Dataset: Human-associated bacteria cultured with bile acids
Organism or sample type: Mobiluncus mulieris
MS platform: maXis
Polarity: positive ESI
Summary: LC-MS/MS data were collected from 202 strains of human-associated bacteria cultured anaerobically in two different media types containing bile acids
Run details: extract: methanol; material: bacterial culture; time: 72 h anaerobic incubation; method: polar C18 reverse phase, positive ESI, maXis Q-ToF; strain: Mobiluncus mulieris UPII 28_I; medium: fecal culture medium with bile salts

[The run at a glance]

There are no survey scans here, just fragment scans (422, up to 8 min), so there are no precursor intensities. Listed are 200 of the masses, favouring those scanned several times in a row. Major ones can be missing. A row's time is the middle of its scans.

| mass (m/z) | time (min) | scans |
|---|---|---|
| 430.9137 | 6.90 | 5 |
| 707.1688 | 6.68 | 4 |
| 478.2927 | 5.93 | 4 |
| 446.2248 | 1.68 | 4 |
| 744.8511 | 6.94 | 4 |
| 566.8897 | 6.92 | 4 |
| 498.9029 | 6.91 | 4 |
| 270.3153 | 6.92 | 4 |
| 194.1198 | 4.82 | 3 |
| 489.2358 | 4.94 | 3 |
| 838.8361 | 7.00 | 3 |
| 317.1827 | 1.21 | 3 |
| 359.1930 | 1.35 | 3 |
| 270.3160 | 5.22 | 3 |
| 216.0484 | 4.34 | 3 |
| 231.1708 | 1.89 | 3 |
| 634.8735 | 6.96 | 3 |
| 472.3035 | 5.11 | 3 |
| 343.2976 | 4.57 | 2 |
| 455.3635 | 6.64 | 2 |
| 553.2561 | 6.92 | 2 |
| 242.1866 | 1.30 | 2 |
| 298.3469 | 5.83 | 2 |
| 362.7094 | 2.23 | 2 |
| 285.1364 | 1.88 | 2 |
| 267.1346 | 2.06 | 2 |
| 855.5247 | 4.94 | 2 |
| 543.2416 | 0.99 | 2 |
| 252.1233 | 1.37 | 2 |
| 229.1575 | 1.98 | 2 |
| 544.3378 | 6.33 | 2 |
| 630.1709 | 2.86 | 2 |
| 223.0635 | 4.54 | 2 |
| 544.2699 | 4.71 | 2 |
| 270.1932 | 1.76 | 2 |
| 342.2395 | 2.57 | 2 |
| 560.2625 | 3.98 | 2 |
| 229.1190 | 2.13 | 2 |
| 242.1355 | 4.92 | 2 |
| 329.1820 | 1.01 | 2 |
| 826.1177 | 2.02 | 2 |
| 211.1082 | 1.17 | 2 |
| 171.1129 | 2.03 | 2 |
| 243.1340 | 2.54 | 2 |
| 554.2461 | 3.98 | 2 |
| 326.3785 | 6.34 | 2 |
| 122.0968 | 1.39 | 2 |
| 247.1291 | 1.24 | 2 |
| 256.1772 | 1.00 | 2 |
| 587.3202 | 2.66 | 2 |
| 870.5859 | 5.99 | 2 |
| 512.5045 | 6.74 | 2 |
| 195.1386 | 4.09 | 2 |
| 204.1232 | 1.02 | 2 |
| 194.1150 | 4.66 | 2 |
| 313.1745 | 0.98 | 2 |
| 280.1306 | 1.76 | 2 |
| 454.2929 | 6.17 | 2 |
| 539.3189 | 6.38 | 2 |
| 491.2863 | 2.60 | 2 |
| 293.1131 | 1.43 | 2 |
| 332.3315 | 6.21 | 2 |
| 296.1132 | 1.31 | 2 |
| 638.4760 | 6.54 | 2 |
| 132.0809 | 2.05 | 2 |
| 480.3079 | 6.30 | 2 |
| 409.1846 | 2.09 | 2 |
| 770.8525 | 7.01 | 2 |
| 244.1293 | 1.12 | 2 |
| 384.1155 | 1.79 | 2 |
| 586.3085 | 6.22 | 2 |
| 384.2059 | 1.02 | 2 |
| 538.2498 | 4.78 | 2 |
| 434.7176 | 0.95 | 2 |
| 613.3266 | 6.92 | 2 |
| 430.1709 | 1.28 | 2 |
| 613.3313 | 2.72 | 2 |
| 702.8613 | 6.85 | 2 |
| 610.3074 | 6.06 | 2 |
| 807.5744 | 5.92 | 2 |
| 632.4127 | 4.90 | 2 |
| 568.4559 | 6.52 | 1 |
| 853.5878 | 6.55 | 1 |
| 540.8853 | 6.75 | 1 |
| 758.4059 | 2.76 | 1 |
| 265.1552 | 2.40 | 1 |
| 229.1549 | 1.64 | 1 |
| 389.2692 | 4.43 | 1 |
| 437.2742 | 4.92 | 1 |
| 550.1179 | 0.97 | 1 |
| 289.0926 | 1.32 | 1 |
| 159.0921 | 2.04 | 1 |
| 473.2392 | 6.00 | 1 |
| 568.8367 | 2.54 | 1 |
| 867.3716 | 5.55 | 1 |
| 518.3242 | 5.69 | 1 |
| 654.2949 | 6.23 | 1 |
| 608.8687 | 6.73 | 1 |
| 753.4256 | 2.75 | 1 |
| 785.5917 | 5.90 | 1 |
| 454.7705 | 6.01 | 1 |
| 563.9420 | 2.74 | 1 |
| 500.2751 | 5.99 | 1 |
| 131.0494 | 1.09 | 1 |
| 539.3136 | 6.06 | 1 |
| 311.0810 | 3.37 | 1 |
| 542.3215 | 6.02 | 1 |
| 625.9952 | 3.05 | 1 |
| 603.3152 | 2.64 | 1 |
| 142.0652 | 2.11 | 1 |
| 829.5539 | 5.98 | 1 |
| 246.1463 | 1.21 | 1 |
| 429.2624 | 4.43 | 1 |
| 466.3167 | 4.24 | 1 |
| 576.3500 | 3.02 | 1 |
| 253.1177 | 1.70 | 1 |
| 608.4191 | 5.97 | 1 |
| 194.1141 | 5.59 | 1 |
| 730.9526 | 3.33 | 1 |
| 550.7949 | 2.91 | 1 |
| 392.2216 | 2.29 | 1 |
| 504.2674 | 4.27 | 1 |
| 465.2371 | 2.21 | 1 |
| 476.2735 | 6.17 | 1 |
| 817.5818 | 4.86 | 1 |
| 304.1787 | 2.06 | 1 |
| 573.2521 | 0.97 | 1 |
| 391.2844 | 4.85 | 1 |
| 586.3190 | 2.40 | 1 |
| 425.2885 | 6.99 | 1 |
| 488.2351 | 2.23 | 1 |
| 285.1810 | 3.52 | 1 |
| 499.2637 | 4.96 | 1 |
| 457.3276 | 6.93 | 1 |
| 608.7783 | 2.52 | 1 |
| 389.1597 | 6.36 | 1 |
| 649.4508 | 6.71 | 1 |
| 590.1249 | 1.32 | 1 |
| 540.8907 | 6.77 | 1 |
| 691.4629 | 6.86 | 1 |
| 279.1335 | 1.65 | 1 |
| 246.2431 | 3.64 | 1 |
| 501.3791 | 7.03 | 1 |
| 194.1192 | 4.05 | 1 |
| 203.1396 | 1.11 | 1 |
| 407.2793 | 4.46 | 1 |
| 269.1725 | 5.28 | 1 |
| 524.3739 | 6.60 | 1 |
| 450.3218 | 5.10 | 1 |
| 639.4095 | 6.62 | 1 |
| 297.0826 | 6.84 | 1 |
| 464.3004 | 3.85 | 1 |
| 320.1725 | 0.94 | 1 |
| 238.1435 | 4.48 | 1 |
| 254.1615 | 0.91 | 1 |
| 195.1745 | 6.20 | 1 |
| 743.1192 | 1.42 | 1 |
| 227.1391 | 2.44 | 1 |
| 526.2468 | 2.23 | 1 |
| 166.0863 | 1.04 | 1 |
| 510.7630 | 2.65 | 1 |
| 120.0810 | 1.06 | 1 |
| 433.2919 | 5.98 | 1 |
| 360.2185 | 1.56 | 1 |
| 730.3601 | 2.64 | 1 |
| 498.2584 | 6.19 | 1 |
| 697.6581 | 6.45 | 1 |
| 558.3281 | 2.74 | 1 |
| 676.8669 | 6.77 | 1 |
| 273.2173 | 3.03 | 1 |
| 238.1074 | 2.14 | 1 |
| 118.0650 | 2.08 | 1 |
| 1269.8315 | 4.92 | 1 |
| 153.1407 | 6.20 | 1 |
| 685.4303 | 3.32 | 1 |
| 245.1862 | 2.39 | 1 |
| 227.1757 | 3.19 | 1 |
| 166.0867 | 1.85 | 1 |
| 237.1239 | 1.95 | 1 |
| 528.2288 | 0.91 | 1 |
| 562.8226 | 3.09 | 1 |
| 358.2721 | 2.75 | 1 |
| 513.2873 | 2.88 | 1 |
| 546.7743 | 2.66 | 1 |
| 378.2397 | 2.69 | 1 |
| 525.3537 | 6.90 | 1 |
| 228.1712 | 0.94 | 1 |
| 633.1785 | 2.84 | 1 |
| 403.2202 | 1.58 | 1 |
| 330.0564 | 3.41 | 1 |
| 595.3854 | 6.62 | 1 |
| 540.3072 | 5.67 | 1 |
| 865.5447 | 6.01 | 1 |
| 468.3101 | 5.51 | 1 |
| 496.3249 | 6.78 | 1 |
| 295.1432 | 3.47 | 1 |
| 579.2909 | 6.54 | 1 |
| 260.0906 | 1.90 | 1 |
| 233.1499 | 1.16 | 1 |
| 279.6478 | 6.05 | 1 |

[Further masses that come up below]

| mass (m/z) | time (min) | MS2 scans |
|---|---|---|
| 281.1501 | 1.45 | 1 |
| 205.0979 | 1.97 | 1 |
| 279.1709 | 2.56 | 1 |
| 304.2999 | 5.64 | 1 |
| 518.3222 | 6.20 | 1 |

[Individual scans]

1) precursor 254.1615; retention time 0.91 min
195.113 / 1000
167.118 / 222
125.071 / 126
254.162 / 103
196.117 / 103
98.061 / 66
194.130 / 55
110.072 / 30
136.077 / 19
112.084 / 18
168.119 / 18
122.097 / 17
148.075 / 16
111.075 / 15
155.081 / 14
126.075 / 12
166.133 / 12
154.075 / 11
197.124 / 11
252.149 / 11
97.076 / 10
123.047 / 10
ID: Assigned product ions: 195.113 C10H15N2O2+, 167.118 C9H15N2O+. [M+H]+ of C11H19N5O2; a weak lead is Verpacamide A, NC(N)=NCCCC1NC(=O)C2CCCN2C1=O or something close to it. Likely class: Carboxylic acids and derivatives.

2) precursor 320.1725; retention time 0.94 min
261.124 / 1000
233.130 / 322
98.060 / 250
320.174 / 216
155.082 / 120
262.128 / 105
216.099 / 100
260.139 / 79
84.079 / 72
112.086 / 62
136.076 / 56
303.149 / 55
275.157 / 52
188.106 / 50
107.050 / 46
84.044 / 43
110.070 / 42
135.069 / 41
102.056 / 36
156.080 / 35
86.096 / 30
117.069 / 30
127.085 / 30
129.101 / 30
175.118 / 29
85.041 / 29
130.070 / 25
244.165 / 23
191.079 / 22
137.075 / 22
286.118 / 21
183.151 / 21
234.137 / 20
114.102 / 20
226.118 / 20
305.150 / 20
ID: Assigned product ions: 261.124 C14H17N2O3+, 260.139 C14H18N3O2+, 188.106 C12H14NO+, 155.082 C7H11N2O2+, 136.076 C8H10NO+, 98.060 C5H8NO+. [M+H]+ of C15H21N5O3; a weak lead is N=C(N)NCCCC1NC(=O)C(Cc2ccc(O)cc2)NC1=O or something close to it.

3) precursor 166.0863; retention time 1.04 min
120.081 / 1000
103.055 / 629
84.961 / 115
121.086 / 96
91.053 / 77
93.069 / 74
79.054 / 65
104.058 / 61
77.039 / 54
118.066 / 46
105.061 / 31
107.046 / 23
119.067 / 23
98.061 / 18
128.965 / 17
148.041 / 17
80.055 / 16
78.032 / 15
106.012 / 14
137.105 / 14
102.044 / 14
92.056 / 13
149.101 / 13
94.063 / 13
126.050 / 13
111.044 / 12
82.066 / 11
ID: Losses: CH2O2 (formic acid (or H2O + CO)) to 120.081, C2H5NO2 (glycine) to 91.053. Characteristic ions: 120.081 phenylalanine immonium, 91.053 benzyl/tropylium. [M+H]+ of Phenylalanine (C9H11NO2); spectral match. NC(Cc1ccccc1)C(=O)O. Belongs to Organic acids and derivatives > Carboxylic acids and derivatives.

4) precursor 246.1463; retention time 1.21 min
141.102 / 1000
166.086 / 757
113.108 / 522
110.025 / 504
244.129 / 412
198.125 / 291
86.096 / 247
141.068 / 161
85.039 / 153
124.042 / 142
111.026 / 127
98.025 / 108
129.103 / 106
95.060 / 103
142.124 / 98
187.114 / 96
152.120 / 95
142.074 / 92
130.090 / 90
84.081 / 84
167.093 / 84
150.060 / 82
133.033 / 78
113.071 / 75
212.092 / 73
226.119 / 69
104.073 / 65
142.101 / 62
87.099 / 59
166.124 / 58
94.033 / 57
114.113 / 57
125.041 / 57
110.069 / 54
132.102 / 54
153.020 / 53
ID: [M+H]+ of C10H19N3O4; a weak lead is Asn-Leu, CC(C)CC(NC(=O)C(N)CC(N)=O)C(=O)O or something close to it. Likely class: Carboxylic acids and derivatives.
Ranked candidates for C10H19N3O4 [M+H]+:
- Asn-Leu, CC(C)CC(NC(=O)C(N)CC(N)=O)C(=O)O: 41%
- Asparaginyl-Isoleucine, CCC(C)C(NC(=O)C(N)CC(N)=O)C(=O)O: 3%
- something else: 56%

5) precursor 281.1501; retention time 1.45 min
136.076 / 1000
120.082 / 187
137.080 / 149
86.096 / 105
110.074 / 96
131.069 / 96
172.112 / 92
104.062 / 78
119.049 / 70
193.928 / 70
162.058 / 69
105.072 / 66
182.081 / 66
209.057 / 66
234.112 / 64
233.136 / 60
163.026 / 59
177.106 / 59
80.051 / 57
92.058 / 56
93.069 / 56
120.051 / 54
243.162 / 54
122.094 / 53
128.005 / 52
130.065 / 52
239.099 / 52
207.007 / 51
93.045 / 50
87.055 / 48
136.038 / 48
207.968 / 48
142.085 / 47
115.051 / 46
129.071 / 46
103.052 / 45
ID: Assigned ions: 172.112 C12H14N+, 136.076 C8H10NO+, 119.049 C8H7O+, 86.096 C5H12N+. [M+H]+ of C14H20N2O4; a weak lead is Tyrosyl-Valine, CC(C)C(NC(=O)C(N)Cc1ccc(O)cc1)C(=O)O or something close to it. Likely class: Carboxylic acids and derivatives.
Ranked candidates for C14H20N2O4 [M+H]+:
- Tyrosyl-Valine, CC(C)C(NC(=O)C(N)Cc1ccc(O)cc1)C(=O)O: 15%
- CCCC(N)C(=O)NC(Cc1ccc(O)cc1)C(=O)O: 4%
- Val-Tyr, CC(C)C(N)C(=O)NC(Cc1ccc(O)cc1)C(=O)O: 3%
- something else: 78%

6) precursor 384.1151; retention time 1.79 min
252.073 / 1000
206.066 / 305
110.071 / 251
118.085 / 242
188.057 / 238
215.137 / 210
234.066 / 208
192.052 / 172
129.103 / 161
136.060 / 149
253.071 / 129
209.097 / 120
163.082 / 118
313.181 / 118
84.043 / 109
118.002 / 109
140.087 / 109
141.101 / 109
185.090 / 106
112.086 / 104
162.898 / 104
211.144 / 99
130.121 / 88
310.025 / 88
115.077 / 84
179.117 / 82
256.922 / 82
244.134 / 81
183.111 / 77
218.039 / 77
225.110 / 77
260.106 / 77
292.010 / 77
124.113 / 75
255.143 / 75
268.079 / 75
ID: Fragment formulas: 252.073 C9H10N5O4+, 192.052 C7H6N5O2+, 188.057 C8H6N5O+, 136.060 C4H10NO4+, 129.103 C6H13N2O+, 110.071 C5H8N3+. [M+H]+ of C14H17N5O8: S-N6-succinyladenosine, O=C(O)CC(Nc1ncnc2c1ncn2C1OC(CO)C(O)C1O)C(=O)O.
Ranked candidates for C14H17N5O8 [M+H]+:
- S-N6-succinyladenosine, O=C(O)CC(Nc1ncnc2c1ncn2C1OC(CO)C(O)C1O)C(=O)O: 94%
- something else: 6%

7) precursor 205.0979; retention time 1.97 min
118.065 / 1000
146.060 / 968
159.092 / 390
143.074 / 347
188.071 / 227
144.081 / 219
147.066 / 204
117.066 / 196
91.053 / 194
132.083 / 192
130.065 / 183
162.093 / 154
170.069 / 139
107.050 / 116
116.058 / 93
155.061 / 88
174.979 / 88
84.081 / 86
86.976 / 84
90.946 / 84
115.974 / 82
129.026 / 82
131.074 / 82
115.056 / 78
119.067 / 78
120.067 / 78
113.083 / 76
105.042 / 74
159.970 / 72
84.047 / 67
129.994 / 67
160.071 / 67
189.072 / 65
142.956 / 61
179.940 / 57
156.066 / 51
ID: Assigned product ions: 188.071 C11H10NO2+, 159.092 C10H11N2+, 146.060 C9H8NO+, 144.081 C10H10N+, 118.065 C8H8N+, 117.066 C4H9N2O2+. Level 3: C11H12N2O2 | [M+H]+ | Tryptophan or isomer | NC(Cc1c[nH]c2ccccc12)C(=O)O. Class: Organoheterocyclic compounds / Indoles and derivatives.

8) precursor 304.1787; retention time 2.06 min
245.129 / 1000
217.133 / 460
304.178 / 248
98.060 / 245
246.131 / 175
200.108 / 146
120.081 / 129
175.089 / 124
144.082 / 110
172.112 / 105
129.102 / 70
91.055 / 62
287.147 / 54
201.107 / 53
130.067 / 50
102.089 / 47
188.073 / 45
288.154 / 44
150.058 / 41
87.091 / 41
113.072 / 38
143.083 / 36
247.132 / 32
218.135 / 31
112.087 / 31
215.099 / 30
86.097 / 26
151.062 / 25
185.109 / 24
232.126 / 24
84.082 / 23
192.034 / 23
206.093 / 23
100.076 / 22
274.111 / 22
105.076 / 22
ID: Assigned ions: 245.129 C14H17N2O2+, 217.133 C13H17N2O+, 120.081 C8H10N+, 98.060 C5H8NO+. Likely N=C(N)NCCCC1NC(=O)C(Cc2ccccc2)NC1=O or a close isomer (C15H21N5O2, [M+H]+). Likely class: Carboxylic acids and derivatives.

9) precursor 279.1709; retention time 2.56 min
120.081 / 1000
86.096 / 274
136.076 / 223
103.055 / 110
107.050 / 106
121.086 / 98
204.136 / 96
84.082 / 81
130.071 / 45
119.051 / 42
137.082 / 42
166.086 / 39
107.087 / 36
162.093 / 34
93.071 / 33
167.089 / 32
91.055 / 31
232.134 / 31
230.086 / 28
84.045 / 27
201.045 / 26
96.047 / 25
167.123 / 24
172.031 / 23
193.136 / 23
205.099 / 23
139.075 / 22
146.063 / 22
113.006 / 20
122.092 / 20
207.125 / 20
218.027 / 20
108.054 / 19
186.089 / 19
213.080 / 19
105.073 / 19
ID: Likely H-Ile-Phe, CCC(C)C(N)C(=O)NC(Cc1ccccc1)C(=O)O or a close isomer (C15H22N2O3, [M+H]+). Likely class: Carboxylic acids and derivatives.

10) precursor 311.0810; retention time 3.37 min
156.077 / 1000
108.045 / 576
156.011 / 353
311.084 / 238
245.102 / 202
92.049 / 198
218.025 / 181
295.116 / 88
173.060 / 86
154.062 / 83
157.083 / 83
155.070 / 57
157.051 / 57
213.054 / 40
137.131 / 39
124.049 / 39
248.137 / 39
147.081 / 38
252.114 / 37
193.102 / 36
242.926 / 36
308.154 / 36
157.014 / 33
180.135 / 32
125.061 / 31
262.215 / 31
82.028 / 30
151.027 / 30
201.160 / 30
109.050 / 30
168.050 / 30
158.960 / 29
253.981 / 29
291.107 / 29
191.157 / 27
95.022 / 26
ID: Tentative: Sulfadimethoxine (C12H14N4O4S, [M+H]+), c1(OC)nc(NS(=O)(=O)c2ccc(N)cc2)cc(OC)n1, or a close isomer. Alternative with the same formula: Sulfadoxine (COc1ncnc(NS(=O)(=O)c2ccc(N)cc2)c1OC). Compound class: Benzene and substituted derivatives.

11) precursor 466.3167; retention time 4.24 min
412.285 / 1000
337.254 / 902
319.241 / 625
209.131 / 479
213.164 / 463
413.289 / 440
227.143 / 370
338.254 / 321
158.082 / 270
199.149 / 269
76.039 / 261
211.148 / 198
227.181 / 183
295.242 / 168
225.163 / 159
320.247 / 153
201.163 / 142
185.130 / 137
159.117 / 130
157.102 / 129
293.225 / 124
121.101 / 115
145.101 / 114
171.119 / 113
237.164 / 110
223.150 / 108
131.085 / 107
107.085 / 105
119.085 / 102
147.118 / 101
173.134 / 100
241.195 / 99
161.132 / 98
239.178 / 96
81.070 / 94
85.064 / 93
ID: Peaks explained: 412.285 C26H38NO3+, 337.254 C24H33O+, 319.241 C24H31+, 209.131 C16H17+. glycocholic acid, C26H43NO6, [M+H]+, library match (level 2). SMILES CC(CCC(=O)NCC(=O)O)C1CCC2C3C(O)CC4CC(O)CCC4(C)C3CC(O)C12C. Belongs to Steroids and steroid derivatives.

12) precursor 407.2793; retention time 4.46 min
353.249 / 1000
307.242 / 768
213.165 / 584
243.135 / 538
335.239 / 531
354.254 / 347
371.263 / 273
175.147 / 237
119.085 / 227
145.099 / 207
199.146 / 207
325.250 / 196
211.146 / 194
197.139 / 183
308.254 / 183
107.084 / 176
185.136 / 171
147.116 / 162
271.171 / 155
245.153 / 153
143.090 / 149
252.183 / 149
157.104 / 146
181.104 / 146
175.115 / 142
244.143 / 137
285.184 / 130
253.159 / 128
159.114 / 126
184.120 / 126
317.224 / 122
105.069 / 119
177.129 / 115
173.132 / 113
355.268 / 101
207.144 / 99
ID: Neutral losses: 3 H2O to 353.249. Fragment formulas: 353.249 C24H33O2+, 335.239 C24H31O+, 307.242 C23H31+, 213.165 C16H21+. [M+H]+ of C24H38O5, probably 3-alpha-7-beta-12-keto, CC(CCC(=O)O)C1CCC2C3C(O)CC4CC(O)CCC4(C)C3CC(=O)C12C.

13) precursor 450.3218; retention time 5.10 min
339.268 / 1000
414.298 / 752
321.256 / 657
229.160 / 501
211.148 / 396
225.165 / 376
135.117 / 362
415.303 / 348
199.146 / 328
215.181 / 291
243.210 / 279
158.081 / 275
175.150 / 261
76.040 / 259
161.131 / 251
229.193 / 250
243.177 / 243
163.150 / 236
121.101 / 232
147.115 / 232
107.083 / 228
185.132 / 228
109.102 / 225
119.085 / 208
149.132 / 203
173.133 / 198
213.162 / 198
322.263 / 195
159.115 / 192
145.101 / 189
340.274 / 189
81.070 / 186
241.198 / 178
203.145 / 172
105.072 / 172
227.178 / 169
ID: [M+H]+ of C26H43NO5, probably Glycoursodeoxycholic acid, CC(CCC(=O)NCC(=O)O)C1CCC2C3C(O)CC4CC(O)CCC4(C)C3CCC12C. Likely class: Steroids and steroid derivatives.
Ranked candidates for C26H43NO5 [M+H]+:
- Glycoursodeoxycholic acid, CC(CCC(=O)NCC(=O)O)C1CCC2C3C(O)CC4CC(O)CCC4(C)C3CCC12C: 80%
- glycodeoxycholic acid, CC(CCC(=O)NCC(=O)O)C1CCC2C3CCC4CC(O)CCC4(C)C3CC(O)C12C: 3%
- something else: 17%

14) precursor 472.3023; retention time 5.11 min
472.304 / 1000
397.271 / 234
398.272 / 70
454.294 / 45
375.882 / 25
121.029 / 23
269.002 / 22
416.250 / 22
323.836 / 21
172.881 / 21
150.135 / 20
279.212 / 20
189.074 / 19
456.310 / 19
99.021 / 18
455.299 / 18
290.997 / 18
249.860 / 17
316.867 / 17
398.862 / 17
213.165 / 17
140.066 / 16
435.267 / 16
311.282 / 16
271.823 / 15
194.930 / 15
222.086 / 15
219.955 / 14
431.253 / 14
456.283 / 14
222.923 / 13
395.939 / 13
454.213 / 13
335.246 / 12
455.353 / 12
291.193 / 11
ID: Comes out with scan 13, and together they fit one molecule, C26H43NO5, as [M+H]+ there and [M+Na]+ here. Going by this scan only: Neutral losses: C2H5NO2 to 397.271. Peaks explained: 454.294 C26H41NNaO4+, 121.029 C7H5O2+. Likely glycodeoxycholic acid, CC(CCC(=O)NCC(=O)O)C1CCC2C3CCC4CC(O)CCC4(C)C3CC(O)C12C or a close isomer (C26H43NO5, [M+Na]+). Likely class: Steroids and steroid derivatives.
Ranked candidates for C26H43NO5 [M+Na]+:
- glycodeoxycholic acid, CC(CCC(=O)NCC(=O)O)C1CCC2C3CCC4CC(O)CCC4(C)C3CC(O)C12C: 38%
- Glycohyodeoxycholic acid, CC(CCC(=O)NCC(=O)O)C1CCC2C3CC(O)C4CC(O)CCC4(C)C3CCC12C: 5%
- something else: 57%

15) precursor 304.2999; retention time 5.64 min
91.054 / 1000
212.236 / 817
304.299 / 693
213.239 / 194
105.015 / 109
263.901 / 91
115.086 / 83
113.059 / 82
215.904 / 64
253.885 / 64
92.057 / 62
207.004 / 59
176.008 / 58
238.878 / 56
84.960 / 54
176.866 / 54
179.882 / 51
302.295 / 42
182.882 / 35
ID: Likely Benzododecinium, CCCCCCCCCCCC[N+](C)(C)Cc1ccccc1 or a close isomer (C21H38N, [M]+). Likely class: Benzene and substituted derivatives. A better scan would help confirm this.

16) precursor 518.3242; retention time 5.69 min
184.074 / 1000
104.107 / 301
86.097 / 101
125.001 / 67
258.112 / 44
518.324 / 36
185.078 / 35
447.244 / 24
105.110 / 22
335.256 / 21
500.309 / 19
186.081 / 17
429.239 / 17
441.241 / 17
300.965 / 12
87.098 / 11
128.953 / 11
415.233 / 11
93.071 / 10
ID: Fragments: 184.074 C5H15NO4P+, 104.107 C5H14NO+, 86.097 C5H12N+. Fragments are those of a lysophosphatidylcholine. Mass fits LPC 18:3, C26H48NO7P, as [M+H]+. The chain is known only by its carbons and double bonds.

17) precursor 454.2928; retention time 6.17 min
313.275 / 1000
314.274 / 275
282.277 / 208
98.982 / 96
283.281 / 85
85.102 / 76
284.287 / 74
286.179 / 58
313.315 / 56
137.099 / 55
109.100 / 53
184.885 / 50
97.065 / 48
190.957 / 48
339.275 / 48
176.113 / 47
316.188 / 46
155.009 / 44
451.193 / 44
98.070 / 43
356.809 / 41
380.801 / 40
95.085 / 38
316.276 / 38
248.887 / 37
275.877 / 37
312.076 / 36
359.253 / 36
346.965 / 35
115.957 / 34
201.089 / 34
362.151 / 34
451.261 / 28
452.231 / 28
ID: Peaks explained: 313.275 C19H37O3+, 286.179 C11H29NO5P+, 109.100 C8H13+, 97.065 C6H9O+. [M+H]+ of LPE 16:0, C21H44NO7P (rule-based lipid annotation).

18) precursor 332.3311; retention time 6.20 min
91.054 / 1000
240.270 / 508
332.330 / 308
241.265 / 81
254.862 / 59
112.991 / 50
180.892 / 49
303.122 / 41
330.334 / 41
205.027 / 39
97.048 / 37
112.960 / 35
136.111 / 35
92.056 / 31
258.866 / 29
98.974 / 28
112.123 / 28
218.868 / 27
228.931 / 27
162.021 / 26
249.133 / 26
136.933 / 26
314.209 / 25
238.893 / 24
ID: Likely Benzyl-dimethyl-tetradecylammonium, CCCCCCCCCCCCCC[N+](C)(C)Cc1ccccc1 or a close isomer (C23H42N, [M]+). Likely class: Benzene and substituted derivatives. A better scan would help confirm this.
Ranked candidates for C23H42N [M]+:
- Benzyl-dimethyl-tetradecylammonium, CCCCCCCCCCCCCC[N+](C)(C)Cc1ccccc1: 35%
- benzyl-dodecyl-methyl-propylazanium, CCCCCCCCCCCC[N+](C)(CCC)Cc1ccccc1: 3%
- something else: 62%

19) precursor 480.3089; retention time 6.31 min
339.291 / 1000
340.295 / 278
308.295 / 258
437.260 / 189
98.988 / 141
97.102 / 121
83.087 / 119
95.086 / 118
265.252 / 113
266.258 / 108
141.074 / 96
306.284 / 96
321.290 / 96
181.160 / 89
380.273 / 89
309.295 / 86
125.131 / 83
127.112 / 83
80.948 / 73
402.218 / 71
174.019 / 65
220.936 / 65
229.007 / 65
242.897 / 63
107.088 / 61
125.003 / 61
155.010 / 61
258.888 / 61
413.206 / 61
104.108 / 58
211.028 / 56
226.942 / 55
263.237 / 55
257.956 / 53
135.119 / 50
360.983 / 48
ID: Fragment formulas: 339.291 C21H39O3+, 308.295 C20H38NO+, 265.252 C18H33O+, 127.112 C8H15O+, 97.102 C7H13+, 95.086 C7H11+. Fragments are those of a lysophosphatidylethanolamine. Mass fits LPE 18:1, C23H46NO7P, as [M+H]+. The chain is known only by its carbons and double bonds.

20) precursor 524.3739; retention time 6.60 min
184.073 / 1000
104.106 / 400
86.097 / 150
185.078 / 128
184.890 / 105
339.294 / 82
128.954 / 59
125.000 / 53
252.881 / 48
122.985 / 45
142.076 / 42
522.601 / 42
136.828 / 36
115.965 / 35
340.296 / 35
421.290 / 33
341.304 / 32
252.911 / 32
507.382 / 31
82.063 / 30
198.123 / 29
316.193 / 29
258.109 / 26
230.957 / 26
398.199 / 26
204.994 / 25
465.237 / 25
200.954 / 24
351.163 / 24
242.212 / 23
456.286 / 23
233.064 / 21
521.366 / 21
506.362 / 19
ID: Assigned product ions: 184.073 C5H15NO4P+, 125.000 C2H6O4P+, 122.985 C2H4O4P+, 104.106 C5H14NO+, 86.097 C5H12N+. Lipid: LPC 18:0 (C26H54NO7P, [M+H]+).

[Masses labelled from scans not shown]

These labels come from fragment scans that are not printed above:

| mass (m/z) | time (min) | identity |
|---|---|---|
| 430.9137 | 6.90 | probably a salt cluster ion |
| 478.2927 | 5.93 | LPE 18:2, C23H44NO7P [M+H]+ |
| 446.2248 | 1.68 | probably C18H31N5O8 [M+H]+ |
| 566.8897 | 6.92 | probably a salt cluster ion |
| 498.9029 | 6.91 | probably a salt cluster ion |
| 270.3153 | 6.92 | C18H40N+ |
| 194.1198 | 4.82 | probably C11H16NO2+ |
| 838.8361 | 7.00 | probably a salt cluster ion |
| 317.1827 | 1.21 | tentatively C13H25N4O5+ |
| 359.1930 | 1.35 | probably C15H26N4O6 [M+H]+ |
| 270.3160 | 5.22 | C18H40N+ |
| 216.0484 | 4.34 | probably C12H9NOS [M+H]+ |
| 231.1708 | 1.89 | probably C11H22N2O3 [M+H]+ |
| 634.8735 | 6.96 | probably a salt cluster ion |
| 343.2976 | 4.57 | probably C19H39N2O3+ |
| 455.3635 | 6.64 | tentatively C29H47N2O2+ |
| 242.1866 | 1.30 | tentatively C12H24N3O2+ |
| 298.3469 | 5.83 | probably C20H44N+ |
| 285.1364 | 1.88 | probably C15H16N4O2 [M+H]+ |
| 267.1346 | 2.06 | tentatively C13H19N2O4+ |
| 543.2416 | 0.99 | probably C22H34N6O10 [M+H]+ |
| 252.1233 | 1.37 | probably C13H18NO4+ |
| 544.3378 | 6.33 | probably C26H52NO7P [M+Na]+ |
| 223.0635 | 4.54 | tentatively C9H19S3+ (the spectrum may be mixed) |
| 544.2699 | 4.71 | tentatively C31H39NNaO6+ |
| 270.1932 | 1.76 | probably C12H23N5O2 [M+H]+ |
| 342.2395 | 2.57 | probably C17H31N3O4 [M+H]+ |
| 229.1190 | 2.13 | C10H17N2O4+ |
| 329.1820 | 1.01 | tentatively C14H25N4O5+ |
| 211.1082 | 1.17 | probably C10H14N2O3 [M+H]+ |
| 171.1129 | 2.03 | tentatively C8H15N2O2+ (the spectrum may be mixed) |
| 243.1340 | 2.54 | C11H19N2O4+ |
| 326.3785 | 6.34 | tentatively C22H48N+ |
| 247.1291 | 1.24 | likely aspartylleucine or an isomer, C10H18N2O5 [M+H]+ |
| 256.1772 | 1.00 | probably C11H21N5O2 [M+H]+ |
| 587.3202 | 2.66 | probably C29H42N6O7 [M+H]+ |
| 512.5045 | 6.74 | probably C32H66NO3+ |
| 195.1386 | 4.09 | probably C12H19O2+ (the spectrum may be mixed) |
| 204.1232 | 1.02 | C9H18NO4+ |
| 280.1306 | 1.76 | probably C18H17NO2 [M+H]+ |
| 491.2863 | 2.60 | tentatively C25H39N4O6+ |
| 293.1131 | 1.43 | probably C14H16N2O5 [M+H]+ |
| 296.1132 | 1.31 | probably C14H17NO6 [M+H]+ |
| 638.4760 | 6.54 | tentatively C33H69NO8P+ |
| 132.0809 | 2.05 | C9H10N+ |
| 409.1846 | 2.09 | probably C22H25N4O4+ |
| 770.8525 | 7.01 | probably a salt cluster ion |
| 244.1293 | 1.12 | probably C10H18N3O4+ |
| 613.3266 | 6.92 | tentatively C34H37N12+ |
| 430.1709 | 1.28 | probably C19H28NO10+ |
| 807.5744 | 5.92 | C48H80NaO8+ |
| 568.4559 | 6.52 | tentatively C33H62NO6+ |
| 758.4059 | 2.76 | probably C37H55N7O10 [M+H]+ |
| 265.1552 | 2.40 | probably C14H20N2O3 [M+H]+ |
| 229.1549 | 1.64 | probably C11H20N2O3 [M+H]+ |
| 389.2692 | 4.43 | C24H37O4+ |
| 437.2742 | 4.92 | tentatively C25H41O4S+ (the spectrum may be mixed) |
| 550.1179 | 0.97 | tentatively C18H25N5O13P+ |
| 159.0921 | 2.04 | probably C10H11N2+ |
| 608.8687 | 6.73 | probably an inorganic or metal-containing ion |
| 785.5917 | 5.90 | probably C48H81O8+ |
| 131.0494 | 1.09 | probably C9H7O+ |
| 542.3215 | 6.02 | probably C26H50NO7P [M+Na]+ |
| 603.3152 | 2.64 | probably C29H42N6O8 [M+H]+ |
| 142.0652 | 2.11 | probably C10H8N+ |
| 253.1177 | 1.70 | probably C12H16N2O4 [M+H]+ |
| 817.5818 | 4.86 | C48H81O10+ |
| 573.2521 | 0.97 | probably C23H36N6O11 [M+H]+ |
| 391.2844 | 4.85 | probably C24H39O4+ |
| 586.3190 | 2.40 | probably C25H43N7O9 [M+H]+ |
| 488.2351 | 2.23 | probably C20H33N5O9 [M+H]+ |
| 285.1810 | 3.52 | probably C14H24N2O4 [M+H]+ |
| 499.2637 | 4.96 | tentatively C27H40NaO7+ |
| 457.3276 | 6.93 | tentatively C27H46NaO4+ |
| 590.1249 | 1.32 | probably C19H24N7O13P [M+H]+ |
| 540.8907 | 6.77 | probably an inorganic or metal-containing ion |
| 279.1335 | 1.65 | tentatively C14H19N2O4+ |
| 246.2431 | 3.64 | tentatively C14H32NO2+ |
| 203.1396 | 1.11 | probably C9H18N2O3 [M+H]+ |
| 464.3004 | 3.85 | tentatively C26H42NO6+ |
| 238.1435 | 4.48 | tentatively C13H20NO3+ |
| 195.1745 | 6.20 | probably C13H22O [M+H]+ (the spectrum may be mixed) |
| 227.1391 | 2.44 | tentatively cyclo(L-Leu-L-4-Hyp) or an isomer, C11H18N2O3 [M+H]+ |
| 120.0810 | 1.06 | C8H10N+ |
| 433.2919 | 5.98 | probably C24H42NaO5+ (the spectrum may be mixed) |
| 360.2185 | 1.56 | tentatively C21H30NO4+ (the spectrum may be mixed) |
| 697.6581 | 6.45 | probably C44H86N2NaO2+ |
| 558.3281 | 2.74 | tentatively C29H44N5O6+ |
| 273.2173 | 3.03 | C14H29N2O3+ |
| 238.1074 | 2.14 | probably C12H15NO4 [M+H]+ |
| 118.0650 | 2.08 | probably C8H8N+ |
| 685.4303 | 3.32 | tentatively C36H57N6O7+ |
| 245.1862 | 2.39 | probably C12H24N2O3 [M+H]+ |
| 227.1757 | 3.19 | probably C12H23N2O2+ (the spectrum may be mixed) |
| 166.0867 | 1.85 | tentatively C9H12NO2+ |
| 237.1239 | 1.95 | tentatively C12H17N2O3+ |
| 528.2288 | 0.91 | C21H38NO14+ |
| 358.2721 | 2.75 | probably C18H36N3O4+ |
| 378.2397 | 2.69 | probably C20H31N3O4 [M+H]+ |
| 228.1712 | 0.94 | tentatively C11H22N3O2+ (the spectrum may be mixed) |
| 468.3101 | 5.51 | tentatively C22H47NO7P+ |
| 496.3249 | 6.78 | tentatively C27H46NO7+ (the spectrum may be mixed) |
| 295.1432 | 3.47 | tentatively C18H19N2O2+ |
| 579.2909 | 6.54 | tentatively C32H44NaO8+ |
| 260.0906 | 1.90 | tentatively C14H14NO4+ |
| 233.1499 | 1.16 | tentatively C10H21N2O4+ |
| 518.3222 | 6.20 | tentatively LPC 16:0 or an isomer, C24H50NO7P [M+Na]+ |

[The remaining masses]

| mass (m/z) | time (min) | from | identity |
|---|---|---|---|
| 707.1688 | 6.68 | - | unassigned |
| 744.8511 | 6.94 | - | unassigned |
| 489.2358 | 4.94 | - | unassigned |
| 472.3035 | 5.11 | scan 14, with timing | likely glycodeoxycholic acid or an isomer, C26H43NO5 [M+Na]+, though it may just be [M+Na]+ of the molecule that gives 450.3218 (likely Glycoursodeoxycholic acid) |
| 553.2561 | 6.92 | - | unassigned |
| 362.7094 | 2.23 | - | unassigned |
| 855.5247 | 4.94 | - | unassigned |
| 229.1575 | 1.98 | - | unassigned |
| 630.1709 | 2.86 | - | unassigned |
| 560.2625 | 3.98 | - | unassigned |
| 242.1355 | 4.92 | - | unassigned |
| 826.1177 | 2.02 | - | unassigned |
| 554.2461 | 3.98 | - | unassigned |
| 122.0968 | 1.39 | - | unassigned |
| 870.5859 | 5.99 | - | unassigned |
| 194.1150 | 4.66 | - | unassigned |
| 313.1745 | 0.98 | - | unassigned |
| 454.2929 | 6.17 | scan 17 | LPE 16:0, C21H44NO7P [M+H]+ |
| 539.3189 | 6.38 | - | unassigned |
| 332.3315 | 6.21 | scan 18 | likely Benzyl-dimethyl-tetradecylammonium or an isomer, C23H42N [M]+, usually a lab contaminant |
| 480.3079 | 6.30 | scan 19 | LPE 18:1, C23H46NO7P [M+H]+ |
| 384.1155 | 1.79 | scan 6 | S-N6-succinyladenosine, C14H17N5O8 [M+H]+ |
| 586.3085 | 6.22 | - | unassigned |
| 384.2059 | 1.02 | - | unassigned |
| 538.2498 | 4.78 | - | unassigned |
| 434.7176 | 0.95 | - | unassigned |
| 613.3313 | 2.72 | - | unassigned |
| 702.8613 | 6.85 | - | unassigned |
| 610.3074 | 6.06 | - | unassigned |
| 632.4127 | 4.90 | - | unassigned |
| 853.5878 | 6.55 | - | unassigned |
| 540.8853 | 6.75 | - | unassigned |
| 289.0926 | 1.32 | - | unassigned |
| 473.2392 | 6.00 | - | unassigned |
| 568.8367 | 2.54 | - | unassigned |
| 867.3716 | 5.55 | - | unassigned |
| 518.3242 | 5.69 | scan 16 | LPC 18:3, C26H48NO7P [M+H]+ |
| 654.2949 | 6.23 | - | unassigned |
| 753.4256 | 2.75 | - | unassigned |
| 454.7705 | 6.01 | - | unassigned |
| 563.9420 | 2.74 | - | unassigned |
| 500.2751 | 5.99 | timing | probably [M+Na]+ of the molecule that gives 478.2927 (LPE 18:2) |
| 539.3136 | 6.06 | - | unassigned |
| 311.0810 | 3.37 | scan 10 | tentatively Sulfadimethoxine or an isomer, C12H14N4O4S [M+H]+, often an added standard |
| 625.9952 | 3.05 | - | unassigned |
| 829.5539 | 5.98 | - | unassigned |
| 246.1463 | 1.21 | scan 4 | tentatively Asn-Leu or an isomer, C10H19N3O4 [M+H]+ |
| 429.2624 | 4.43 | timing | probably [M+Na]+ of the molecule that gives 407.2793 (likely 3-alpha-7-beta-12-keto) |
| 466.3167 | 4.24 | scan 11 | putatively glycocholic acid, C26H43NO6 [M+H]+ |
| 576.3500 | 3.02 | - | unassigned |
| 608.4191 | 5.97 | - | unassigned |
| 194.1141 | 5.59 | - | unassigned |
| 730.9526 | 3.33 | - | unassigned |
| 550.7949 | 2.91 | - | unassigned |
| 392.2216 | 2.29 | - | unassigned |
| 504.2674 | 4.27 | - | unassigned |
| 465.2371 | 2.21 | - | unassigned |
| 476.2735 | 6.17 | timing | probably [M+Na]+ of the molecule that gives 454.2929 (LPE 16:0) |
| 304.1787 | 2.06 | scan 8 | likely N=C(N)NCCCC1NC(=O)C(Cc2ccccc2)NC1=O or an isomer, C15H21N5O2 [M+H]+ |
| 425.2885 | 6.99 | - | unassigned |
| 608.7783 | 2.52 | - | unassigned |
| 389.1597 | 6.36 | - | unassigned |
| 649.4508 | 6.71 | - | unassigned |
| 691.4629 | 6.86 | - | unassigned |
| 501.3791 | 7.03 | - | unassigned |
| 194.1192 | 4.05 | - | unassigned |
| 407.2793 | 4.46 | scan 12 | likely 3-alpha-7-beta-12-keto, C24H38O5 [M+H]+ |
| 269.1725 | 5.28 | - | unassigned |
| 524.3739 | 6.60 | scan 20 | LPC 18:0, C26H54NO7P [M+H]+ |
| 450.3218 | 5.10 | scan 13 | likely Glycoursodeoxycholic acid, C26H43NO5 [M+H]+ |
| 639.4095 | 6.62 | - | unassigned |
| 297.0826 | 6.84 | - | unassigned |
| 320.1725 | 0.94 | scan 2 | tentatively N=C(N)NCCCC1NC(=O)C(Cc2ccc(O)cc2)NC1=O or an isomer, C15H21N5O3 [M+H]+ |
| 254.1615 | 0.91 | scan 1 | tentatively Verpacamide A or an isomer, C11H19N5O2 [M+H]+ |
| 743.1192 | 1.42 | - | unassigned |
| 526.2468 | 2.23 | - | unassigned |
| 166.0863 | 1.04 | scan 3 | putatively Phenylalanine, C9H11NO2 [M+H]+ |
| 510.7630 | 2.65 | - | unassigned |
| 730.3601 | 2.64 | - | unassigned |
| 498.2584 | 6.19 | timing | probably [M+2Na-H]+ of the molecule that gives 454.2929 (LPE 16:0) |
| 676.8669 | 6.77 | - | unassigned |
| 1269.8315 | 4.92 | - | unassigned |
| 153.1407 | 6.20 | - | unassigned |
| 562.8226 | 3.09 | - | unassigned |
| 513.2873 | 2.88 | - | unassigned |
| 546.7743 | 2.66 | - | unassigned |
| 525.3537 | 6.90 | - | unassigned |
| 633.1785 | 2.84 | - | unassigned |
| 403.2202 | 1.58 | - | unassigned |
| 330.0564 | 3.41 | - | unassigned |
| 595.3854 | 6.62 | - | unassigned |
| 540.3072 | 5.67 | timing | probably [M+Na]+ of the molecule that gives 518.3242 (LPC 18:3) |
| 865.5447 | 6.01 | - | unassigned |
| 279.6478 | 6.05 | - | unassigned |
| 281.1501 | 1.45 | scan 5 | tentatively Tyrosyl-Valine or an isomer, C14H20N2O4 [M+H]+ |
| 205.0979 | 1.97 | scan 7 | tentatively Tryptophan or an isomer, C11H12N2O2 [M+H]+ |
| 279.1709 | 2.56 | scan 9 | likely H-Ile-Phe or an isomer, C15H22N2O3 [M+H]+ |
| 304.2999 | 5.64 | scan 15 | likely Benzododecinium or an isomer, C21H38N [M]+, usually a lab contaminant |

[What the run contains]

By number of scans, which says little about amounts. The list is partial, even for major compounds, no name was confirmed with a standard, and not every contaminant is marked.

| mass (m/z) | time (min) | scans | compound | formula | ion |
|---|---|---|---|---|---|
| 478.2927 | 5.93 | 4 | LPE 18:2 | C23H44NO7P | [M+H]+ |
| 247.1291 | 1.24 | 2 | likely aspartylleucine or an isomer | C10H18N2O5 | [M+H]+ |
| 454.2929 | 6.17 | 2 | LPE 16:0 | C21H44NO7P | [M+H]+ |
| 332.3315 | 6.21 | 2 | likely Benzyl-dimethyl-tetradecylammonium or an isomer, usually a lab contaminant | C23H42N | [M]+ |
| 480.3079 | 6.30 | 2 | LPE 18:1 | C23H46NO7P | [M+H]+ |
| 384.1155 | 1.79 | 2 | S-N6-succinyladenosine | C14H17N5O8 | [M+H]+ |
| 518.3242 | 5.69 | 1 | LPC 18:3 | C26H48NO7P | [M+H]+ |
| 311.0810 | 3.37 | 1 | tentatively Sulfadimethoxine or an isomer, often an added standard | C12H14N4O4S | [M+H]+ |
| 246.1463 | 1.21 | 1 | tentatively Asn-Leu or an isomer | C10H19N3O4 | [M+H]+ |
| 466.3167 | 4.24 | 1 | putatively glycocholic acid | C26H43NO6 | [M+H]+ |
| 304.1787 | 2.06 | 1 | likely N=C(N)NCCCC1NC(=O)C(Cc2ccccc2)NC1=O or an isomer | C15H21N5O2 | [M+H]+ |
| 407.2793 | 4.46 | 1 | likely 3-alpha-7-beta-12-keto | C24H38O5 | [M+H]+ |
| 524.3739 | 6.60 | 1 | LPC 18:0 | C26H54NO7P | [M+H]+ |
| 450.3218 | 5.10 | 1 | likely Glycoursodeoxycholic acid | C26H43NO5 | [M+H]+ |
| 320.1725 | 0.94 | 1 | tentatively N=C(N)NCCCC1NC(=O)C(Cc2ccc(O)cc2)NC1=O or an isomer | C15H21N5O3 | [M+H]+ |
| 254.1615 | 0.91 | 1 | tentatively Verpacamide A or an isomer | C11H19N5O2 | [M+H]+ |
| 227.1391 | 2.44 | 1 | tentatively cyclo(L-Leu-L-4-Hyp) or an isomer | C11H18N2O3 | [M+H]+ |
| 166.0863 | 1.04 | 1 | putatively Phenylalanine | C9H11NO2 | [M+H]+ |
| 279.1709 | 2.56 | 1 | likely H-Ile-Phe or an isomer | C15H22N2O3 | [M+H]+ |
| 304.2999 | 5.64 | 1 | likely Benzododecinium or an isomer, usually a lab contaminant | C21H38N | [M]+ |
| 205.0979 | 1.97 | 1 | tentatively Tryptophan or an isomer | C11H12N2O2 | [M+H]+ |
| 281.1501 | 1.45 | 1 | tentatively Tyrosyl-Valine or an isomer | C14H20N2O4 | [M+H]+ |
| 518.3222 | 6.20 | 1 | tentatively LPC 16:0 or an isomer | C24H50NO7P | [M+Na]+ |